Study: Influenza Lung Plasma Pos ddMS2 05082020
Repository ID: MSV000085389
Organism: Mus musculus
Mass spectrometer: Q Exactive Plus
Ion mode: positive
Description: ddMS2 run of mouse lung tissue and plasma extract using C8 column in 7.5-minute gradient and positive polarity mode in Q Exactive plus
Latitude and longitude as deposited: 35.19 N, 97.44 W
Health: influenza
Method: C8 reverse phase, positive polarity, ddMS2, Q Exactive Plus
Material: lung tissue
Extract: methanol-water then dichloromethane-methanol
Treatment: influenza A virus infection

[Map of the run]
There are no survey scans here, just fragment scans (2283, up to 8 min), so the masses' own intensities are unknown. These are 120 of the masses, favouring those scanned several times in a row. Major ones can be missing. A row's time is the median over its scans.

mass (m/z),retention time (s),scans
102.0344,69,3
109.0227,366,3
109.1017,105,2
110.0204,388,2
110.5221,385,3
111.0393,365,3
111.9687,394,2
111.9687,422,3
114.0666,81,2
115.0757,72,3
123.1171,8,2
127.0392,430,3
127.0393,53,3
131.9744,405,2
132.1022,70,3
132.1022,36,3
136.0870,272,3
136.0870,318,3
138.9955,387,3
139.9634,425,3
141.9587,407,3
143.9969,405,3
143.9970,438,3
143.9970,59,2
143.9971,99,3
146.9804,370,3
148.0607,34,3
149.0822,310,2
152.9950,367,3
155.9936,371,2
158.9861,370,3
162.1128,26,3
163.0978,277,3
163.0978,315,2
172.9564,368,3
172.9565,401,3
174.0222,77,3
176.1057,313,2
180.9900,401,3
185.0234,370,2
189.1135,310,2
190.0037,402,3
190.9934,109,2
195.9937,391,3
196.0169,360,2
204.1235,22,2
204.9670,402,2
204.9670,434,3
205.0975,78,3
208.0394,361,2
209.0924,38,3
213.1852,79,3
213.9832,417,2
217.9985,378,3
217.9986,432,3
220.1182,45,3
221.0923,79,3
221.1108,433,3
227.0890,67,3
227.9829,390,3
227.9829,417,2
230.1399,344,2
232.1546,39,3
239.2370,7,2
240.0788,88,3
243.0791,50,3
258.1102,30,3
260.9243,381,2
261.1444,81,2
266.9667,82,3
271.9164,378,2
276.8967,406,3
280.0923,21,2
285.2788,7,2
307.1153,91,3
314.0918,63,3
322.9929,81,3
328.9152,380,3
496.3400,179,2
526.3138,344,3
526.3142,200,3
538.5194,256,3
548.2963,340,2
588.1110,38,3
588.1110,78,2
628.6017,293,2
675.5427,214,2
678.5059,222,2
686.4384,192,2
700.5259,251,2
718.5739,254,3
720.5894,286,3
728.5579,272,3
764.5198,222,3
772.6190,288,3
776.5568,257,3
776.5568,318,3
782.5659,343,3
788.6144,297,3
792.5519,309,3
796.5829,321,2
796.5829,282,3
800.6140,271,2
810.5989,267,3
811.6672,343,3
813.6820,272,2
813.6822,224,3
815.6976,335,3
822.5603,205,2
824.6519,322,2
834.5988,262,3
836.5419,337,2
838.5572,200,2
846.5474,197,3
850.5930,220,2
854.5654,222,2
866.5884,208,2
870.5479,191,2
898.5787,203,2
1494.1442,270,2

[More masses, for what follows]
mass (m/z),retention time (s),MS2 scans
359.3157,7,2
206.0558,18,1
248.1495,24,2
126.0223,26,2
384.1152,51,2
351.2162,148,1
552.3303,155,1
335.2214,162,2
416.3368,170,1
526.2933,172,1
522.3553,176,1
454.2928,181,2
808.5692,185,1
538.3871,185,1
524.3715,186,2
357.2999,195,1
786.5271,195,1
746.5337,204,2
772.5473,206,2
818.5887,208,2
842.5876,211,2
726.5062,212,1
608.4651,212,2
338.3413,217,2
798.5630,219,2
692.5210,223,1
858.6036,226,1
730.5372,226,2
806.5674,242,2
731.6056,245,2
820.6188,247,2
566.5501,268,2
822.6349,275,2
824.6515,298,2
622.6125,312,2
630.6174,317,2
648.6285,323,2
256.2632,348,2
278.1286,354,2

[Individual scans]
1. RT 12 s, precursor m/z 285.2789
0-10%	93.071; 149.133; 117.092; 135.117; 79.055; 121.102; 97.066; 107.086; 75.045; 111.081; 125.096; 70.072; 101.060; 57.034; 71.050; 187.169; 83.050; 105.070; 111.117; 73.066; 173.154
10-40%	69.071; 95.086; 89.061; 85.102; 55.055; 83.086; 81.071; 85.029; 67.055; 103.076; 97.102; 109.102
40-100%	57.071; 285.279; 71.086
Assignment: Formula C18H36O2, ion [M+H]+. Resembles Methyl heptadecanoate (COC(=O)CCCCCCCCCCCCCCCC) but not peak for peak; possibly an isomer. Shorthand FA 17:0 methyl ester. The spectrum does not place double bonds or branches. Compound class: Lipids and lipid-like molecules / Fatty Acyls.

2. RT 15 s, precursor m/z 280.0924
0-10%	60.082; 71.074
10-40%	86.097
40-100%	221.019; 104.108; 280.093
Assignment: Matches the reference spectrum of Glycero-3-phosphocholine. Formula C8H20NO6P, ion [M+Na]+, structure C(COP(=O)([O-])OCC(O)CO)[N+](C)(C)C. Compound class: Lipids and lipid-like molecules > Glycerophospholipids.

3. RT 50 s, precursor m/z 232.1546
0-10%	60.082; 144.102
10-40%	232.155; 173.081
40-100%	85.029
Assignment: CAR 4:0, C11H22NO4, [M]+ (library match). The spectrum gives chain length, not branching or attachment site. (acylcarnitine)

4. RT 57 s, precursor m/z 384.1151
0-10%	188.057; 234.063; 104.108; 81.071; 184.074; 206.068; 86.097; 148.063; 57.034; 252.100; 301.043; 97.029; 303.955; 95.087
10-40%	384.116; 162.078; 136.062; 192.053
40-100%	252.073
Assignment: Putatively S-N6-succinyladenosine (C14H17N5O8, [M+H]+): O=C(O)CC(Nc1ncnc2c1ncn2C1OC(CO)C(O)C1O)C(=O)O. (Purine nucleosides)

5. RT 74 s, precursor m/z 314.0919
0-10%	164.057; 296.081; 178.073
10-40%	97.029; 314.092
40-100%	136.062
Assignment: 5'-Deoxy-5'-(methylsulfinyl)adenosine, C11H15N5O4S, [M+H]+, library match (level 2). SMILES CS(=O)CC1OC(n2cnc3c(N)ncnc32)C(O)C1O. Compound class: Nucleosides, nucleotides, and analogues > 5'-deoxyribonucleosides.

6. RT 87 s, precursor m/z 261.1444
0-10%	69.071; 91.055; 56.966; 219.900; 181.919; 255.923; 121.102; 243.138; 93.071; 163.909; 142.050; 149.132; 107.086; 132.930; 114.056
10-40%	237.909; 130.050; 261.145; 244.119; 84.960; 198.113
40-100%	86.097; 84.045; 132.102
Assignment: [M+H]+ of C11H20N2O5. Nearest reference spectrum gamma-Glutamylleucine, CC(C)CC(N=C(O)CCC(N)C(=O)O)C(=O)O; the fit is partial, so an isomer is as likely. Class: Carboxylic acids and derivatives.

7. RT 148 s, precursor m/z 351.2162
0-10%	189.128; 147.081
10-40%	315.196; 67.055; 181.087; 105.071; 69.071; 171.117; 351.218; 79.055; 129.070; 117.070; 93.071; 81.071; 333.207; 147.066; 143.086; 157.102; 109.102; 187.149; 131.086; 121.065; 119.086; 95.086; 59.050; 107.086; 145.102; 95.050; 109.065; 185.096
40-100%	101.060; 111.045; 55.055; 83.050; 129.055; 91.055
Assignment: Peaks explained: 111.045 C6H7O2+, 101.060 C5H9O2+, 83.050 C5H7O+, 55.055 C4H7+. C20H30O5, [M+H]+, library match (level 2). SMILES CCC=CCC(O)C=CC1C(O)CC2OC(=CCCCC(=O)O)CC21. (Organic acids and derivatives / Hydroxy acids and derivatives)

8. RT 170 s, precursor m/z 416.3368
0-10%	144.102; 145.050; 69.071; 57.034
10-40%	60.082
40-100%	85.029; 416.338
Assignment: Fragments: 85.029 C4H5O2+, 60.082 C3H10N+. [M+H]+ of CAR 16:0;O, C23H45NO5 (rule-based lipid annotation).

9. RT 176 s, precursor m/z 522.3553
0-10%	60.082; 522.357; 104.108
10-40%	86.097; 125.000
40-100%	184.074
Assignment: [M+H]+ of LPC 18:1, C26H52NO7P (rule-based lipid annotation). Double-bond position and branching are not determined.

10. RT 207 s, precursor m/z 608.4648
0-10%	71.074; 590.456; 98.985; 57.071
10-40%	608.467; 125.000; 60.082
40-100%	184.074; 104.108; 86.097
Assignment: lysophosphatidylcholine; LPC 24:0; C32H66NO7P; [M+H]+. Branching and the place of the chain on the backbone are not determined.

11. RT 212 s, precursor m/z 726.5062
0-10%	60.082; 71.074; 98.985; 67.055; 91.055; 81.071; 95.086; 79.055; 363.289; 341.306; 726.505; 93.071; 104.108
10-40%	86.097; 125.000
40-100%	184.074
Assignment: Fragment formulas: 184.074 C5H15NO4P+, 86.097 C5H12N+. Lipid: PC 32:4 (C40H72NO8P, [M+H]+). Only the total of carbons and double bonds is known.

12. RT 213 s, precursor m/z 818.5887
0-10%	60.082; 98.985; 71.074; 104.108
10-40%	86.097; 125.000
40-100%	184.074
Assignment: Assigned product ions: 184.074 C5H15NO4P+, 125.000 C2H6O4P+, 86.097 C5H12N+, 60.082 C3H10N+. A weak lead: PC 36:2;O2, C44H84NO10P, [M+H]+. Confidence 0.68.

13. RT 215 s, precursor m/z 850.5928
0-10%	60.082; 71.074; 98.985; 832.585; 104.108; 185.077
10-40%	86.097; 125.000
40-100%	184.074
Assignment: Assigned ions: 184.074 C5H15NO4P+, 86.097 C5H12N+. A weak lead: PC 40:6;O, C48H84NO9P, [M+H]+. Confidence 0.68.

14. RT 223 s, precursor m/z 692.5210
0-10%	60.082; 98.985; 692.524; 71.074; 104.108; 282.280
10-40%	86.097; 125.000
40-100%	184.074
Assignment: Fragments are those of a phosphatidylcholine. Mass fits PC 29:0, C37H74NO8P, as [M+H]+. Sum composition; the individual chains are not resolved.

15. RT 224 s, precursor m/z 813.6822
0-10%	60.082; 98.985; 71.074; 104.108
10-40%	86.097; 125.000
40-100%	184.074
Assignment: Lipid: SM 42:2;O2 (C47H93N2O6P, [M+H]+).

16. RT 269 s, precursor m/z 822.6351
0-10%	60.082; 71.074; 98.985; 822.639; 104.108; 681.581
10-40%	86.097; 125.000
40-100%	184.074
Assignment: Level 3: PC O-40:5 | C48H88NO7P | [M+H]+. Only the total of carbons and double bonds is known.

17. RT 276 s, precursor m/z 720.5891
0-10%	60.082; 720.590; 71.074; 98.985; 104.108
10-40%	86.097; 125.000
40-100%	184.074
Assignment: Assigned ions: 184.074 C5H15NO4P+, 125.000 C2H6O4P+, 86.097 C5H12N+, 60.082 C3H10N+. Lipid: PC O-32:0 (C40H82NO7P, [M+H]+).

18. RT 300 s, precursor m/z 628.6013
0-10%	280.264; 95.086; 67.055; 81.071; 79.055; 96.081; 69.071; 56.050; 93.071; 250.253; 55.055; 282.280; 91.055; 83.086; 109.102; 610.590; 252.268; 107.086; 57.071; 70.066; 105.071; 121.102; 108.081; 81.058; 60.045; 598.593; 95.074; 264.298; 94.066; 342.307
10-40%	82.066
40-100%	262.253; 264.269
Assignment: Assigned product ions: 264.269 C18H34N+, 262.253 C18H32N+, 82.066 C5H8N+. [M+H-H2O]+ of Cer 42:3;O2, C42H79NO3 (rule-based lipid annotation).

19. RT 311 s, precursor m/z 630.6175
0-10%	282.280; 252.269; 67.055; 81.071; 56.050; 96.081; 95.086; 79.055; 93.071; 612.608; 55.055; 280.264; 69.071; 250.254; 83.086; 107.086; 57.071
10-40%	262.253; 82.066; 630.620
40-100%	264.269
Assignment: Level 3: Cer 42:2;O2 | C42H81NO3 | [M+H-H2O]+.

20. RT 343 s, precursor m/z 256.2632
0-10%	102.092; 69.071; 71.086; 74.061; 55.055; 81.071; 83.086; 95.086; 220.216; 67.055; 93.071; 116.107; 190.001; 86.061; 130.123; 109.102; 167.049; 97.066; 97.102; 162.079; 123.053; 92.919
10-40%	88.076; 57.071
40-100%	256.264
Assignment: Assigned product ions: 102.092 C5H12NO+, 88.076 C4H10NO+, 69.071 C5H9+, 57.071 C4H9+. Neutral formula C16H33NO ([M+H]+); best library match Palmitamide, SMILES CCCCCCCCCCCCCCCC(N)=O. Chain, branch and double-bond positions are not determined. Belongs to Fatty Acyls.

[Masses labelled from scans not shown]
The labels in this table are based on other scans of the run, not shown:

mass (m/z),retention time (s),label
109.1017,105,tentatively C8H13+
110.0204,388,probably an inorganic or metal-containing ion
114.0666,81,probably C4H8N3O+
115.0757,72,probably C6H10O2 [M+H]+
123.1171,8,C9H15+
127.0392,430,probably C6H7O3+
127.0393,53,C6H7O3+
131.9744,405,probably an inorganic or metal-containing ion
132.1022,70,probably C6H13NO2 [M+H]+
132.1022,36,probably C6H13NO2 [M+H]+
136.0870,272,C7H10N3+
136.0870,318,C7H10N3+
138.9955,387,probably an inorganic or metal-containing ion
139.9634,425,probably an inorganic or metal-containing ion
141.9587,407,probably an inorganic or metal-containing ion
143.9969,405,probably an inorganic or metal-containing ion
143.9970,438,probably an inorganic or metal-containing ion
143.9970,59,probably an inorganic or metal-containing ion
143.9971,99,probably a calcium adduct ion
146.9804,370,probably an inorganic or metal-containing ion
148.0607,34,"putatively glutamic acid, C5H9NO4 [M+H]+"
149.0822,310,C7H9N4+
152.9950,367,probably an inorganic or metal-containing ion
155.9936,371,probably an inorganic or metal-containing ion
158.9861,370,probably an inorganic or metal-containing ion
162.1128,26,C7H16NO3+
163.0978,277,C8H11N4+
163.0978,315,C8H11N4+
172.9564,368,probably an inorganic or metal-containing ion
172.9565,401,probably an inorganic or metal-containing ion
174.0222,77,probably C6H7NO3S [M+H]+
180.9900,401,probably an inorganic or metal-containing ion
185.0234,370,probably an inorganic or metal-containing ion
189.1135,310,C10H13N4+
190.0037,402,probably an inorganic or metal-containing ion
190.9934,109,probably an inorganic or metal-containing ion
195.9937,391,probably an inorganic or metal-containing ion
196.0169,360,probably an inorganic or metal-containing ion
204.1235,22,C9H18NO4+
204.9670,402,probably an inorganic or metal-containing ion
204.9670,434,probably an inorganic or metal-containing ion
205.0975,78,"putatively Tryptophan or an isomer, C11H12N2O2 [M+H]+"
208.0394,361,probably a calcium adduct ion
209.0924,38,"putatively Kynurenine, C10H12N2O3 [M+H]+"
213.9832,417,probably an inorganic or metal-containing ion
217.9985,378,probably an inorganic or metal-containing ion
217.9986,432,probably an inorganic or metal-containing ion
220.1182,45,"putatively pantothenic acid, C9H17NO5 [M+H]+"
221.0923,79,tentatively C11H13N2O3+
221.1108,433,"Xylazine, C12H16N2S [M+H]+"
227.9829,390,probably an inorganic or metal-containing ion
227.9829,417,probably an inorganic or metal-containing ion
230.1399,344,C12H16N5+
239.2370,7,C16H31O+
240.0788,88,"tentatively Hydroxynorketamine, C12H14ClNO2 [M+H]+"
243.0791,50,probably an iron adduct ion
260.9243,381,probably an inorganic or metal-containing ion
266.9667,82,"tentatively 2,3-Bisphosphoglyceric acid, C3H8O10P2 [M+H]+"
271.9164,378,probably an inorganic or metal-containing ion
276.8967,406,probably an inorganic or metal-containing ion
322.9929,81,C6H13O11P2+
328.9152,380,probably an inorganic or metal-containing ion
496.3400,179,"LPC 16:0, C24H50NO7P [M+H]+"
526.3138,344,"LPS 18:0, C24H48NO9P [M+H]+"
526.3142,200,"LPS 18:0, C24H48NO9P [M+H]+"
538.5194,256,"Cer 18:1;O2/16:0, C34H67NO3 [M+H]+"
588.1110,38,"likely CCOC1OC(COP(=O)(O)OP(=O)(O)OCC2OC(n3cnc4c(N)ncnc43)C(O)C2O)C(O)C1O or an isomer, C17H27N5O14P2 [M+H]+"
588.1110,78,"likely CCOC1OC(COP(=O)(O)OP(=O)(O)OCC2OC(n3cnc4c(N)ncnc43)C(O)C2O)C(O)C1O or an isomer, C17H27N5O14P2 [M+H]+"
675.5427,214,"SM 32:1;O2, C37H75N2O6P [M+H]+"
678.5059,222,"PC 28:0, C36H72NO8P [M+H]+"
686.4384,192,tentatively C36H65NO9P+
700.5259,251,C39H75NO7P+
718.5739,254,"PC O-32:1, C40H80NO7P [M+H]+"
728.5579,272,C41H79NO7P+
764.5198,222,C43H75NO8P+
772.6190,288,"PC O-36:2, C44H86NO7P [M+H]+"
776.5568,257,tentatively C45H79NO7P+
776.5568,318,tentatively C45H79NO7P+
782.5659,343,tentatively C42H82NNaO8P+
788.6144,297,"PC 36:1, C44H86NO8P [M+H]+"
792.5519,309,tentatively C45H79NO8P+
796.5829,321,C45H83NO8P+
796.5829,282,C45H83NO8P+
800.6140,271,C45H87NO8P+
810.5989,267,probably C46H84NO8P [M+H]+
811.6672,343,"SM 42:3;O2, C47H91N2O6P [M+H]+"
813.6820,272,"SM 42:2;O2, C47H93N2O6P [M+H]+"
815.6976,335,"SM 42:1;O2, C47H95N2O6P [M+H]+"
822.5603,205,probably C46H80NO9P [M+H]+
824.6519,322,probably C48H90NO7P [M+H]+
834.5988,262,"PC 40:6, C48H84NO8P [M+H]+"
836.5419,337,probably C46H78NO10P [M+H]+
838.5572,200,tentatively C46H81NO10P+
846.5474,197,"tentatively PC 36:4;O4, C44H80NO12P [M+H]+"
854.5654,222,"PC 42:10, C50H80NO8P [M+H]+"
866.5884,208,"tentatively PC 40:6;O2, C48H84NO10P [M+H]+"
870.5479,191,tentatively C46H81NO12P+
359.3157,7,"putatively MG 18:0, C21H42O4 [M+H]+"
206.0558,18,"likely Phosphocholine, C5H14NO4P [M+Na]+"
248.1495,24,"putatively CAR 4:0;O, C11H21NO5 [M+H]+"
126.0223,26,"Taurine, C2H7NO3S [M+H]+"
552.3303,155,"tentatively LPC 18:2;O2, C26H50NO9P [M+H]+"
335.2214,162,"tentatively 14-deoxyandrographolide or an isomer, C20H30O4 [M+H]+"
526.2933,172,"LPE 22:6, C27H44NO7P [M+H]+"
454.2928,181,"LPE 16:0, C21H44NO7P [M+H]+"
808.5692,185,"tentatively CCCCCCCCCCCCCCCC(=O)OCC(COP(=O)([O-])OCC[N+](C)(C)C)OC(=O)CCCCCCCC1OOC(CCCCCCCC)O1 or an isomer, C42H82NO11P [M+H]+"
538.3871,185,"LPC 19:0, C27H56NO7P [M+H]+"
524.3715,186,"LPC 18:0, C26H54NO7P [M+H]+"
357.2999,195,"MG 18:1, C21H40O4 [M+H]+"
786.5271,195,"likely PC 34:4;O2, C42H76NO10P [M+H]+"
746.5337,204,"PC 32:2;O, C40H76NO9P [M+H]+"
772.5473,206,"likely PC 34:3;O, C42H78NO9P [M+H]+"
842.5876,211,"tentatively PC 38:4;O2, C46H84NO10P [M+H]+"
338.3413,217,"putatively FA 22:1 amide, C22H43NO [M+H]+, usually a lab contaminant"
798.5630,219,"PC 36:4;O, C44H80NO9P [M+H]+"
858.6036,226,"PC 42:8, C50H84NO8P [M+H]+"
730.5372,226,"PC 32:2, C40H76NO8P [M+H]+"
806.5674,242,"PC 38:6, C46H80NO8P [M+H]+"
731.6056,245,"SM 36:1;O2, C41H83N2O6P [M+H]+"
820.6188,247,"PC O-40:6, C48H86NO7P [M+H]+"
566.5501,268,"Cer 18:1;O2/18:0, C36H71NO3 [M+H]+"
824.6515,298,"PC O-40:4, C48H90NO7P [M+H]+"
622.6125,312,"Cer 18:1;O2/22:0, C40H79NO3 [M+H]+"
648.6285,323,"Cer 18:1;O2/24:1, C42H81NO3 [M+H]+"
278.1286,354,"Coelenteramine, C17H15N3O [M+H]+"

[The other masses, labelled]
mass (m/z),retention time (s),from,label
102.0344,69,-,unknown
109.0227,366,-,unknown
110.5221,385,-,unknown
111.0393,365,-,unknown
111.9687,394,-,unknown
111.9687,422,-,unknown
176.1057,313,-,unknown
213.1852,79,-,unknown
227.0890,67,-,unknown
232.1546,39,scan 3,"putatively CAR 4:0, C11H22NO4 [M]+"
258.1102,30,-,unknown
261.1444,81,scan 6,"tentatively gamma-Glutamylleucine or an isomer, C11H20N2O5 [M+H]+"
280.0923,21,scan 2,"putatively Glycero-3-phosphocholine, C8H20NO6P [M+Na]+"
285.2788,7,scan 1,"tentatively Methyl heptadecanoate or an isomer, C18H36O2 [M+H]+, often an added standard"
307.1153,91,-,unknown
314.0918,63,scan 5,"putatively 5'-Deoxy-5'-(methylsulfinyl)adenosine, C11H15N5O4S [M+H]+"
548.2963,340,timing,probably [M+Na]+ of the molecule that gives 526.3138 (LPS 18:0)
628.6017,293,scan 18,"Cer 42:3;O2, C42H79NO3 [M+H-H2O]+"
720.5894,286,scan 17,"PC O-32:0, C40H82NO7P [M+H]+"
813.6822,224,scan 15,"SM 42:2;O2, C47H93N2O6P [M+H]+"
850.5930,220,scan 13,"tentatively PC 40:6;O, C48H84NO9P [M+H]+"
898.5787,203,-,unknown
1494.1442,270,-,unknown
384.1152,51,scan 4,"putatively S-N6-succinyladenosine, C14H17N5O8 [M+H]+"
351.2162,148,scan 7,"putatively CCC=CCC(O)C=CC1C(O)CC2OC(=CCCCC(=O)O)CC21, C20H30O5 [M+H]+"
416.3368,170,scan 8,"CAR 16:0;O, C23H45NO5 [M+H]+"
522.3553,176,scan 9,"LPC 18:1, C26H52NO7P [M+H]+"
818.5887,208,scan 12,"tentatively PC 36:2;O2, C44H84NO10P [M+H]+"
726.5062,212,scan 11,"PC 32:4, C40H72NO8P [M+H]+"
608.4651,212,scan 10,"LPC 24:0, C32H66NO7P [M+H]+"
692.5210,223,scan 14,"PC 29:0, C37H74NO8P [M+H]+"
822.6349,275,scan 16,"PC O-40:5, C48H88NO7P [M+H]+"
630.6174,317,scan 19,"Cer 42:2;O2, C42H81NO3 [M+H-H2O]+"
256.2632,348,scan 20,"putatively Palmitamide or an isomer, C16H33NO [M+H]+, usually a lab contaminant"

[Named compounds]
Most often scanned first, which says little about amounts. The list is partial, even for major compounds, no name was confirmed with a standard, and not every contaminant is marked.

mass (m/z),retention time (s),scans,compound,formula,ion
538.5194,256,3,Cer 18:1;O2/16:0,C34H67NO3,[M+H]+
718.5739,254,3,PC O-32:1,C40H80NO7P,[M+H]+
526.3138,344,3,LPS 18:0,C24H48NO9P,[M+H]+
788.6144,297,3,PC 36:1,C44H86NO8P,[M+H]+
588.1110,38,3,likely CCOC1OC(COP(=O)(O)OP(=O)(O)OCC2OC(n3cnc4c(N)ncnc43)C(O)C2O)C(O)C1O or an isomer,C17H27N5O14P2,[M+H]+
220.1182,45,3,putatively pantothenic acid,C9H17NO5,[M+H]+
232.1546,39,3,putatively CAR 4:0,C11H22NO4,[M]+
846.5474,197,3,tentatively PC 36:4;O4,C44H80NO12P,[M+H]+
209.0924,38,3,putatively Kynurenine,C10H12N2O3,[M+H]+
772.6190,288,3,PC O-36:2,C44H86NO7P,[M+H]+
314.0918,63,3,putatively 5'-Deoxy-5'-(methylsulfinyl)adenosine,C11H15N5O4S,[M+H]+
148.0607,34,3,putatively glutamic acid,C5H9NO4,[M+H]+
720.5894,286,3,PC O-32:0,C40H82NO7P,[M+H]+
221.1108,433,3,Xylazine,C12H16N2S,[M+H]+
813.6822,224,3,SM 42:2;O2,C47H93N2O6P,[M+H]+
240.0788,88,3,tentatively Hydroxynorketamine,C12H14ClNO2,[M+H]+
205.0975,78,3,putatively Tryptophan or an isomer,C11H12N2O2,[M+H]+
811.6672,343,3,SM 42:3;O2,C47H91N2O6P,[M+H]+
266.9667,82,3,"tentatively 2,3-Bisphosphoglyceric acid",C3H8O10P2,[M+H]+
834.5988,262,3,PC 40:6,C48H84NO8P,[M+H]+
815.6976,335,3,SM 42:1;O2,C47H95N2O6P,[M+H]+
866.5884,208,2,tentatively PC 40:6;O2,C48H84NO10P,[M+H]+
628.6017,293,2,Cer 42:3;O2,C42H79NO3,[M+H-H2O]+
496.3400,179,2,LPC 16:0,C24H50NO7P,[M+H]+
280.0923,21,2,putatively Glycero-3-phosphocholine,C8H20NO6P,[M+Na]+
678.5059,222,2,PC 28:0,C36H72NO8P,[M+H]+
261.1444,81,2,tentatively gamma-Glutamylleucine or an isomer,C11H20N2O5,[M+H]+
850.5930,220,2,tentatively PC 40:6;O,C48H84NO9P,[M+H]+
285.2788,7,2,"tentatively Methyl heptadecanoate or an isomer, often an added standard",C18H36O2,[M+H]+
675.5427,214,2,SM 32:1;O2,C37H75N2O6P,[M+H]+
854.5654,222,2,PC 42:10,C50H80NO8P,[M+H]+
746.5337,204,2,PC 32:2;O,C40H76NO9P,[M+H]+
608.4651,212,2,LPC 24:0,C32H66NO7P,[M+H]+
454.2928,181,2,LPE 16:0,C21H44NO7P,[M+H]+
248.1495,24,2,putatively CAR 4:0;O,C11H21NO5,[M+H]+
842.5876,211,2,tentatively PC 38:4;O2,C46H84NO10P,[M+H]+
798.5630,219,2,PC 36:4;O,C44H80NO9P,[M+H]+
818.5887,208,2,tentatively PC 36:2;O2,C44H84NO10P,[M+H]+
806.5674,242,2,PC 38:6,C46H80NO8P,[M+H]+
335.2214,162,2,tentatively 14-deoxyandrographolide or an isomer,C20H30O4,[M+H]+
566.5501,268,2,Cer 18:1;O2/18:0,C36H71NO3,[M+H]+
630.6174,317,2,Cer 42:2;O2,C42H81NO3,[M+H-H2O]+
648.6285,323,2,Cer 18:1;O2/24:1,C42H81NO3,[M+H]+
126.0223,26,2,Taurine,C2H7NO3S,[M+H]+
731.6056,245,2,SM 36:1;O2,C41H83N2O6P,[M+H]+
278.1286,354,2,Coelenteramine,C17H15N3O,[M+H]+
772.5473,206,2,likely PC 34:3;O,C42H78NO9P,[M+H]+
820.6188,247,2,PC O-40:6,C48H86NO7P,[M+H]+
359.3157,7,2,putatively MG 18:0,C21H42O4,[M+H]+
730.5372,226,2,PC 32:2,C40H76NO8P,[M+H]+
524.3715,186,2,LPC 18:0,C26H54NO7P,[M+H]+
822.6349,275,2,PC O-40:5,C48H88NO7P,[M+H]+
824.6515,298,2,PC O-40:4,C48H90NO7P,[M+H]+
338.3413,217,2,"putatively FA 22:1 amide, usually a lab contaminant",C22H43NO,[M+H]+
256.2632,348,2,"putatively Palmitamide or an isomer, usually a lab contaminant",C16H33NO,[M+H]+
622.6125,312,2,Cer 18:1;O2/22:0,C40H79NO3,[M+H]+
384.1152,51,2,putatively S-N6-succinyladenosine,C14H17N5O8,[M+H]+
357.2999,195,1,MG 18:1,C21H40O4,[M+H]+
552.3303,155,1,tentatively LPC 18:2;O2,C26H50NO9P,[M+H]+
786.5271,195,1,likely PC 34:4;O2,C42H76NO10P,[M+H]+
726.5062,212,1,PC 32:4,C40H72NO8P,[M+H]+
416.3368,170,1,CAR 16:0;O,C23H45NO5,[M+H]+
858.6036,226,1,PC 42:8,C50H84NO8P,[M+H]+
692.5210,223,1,PC 29:0,C37H74NO8P,[M+H]+
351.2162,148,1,putatively CCC=CCC(O)C=CC1C(O)CC2OC(=CCCCC(=O)O)CC21,C20H30O5,[M+H]+
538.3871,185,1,LPC 19:0,C27H56NO7P,[M+H]+
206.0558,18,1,likely Phosphocholine,C5H14NO4P,[M+Na]+
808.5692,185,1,tentatively CCCCCCCCCCCCCCCC(=O)OCC(COP(=O)([O-])OCC[N+](C)(C)C)OC(=O)CCCCCCCC1OOC(CCCCCCCC)O1 or an isomer,C42H82NO11P,[M+H]+
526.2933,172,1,LPE 22:6,C27H44NO7P,[M+H]+
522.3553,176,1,LPC 18:1,C26H52NO7P,[M+H]+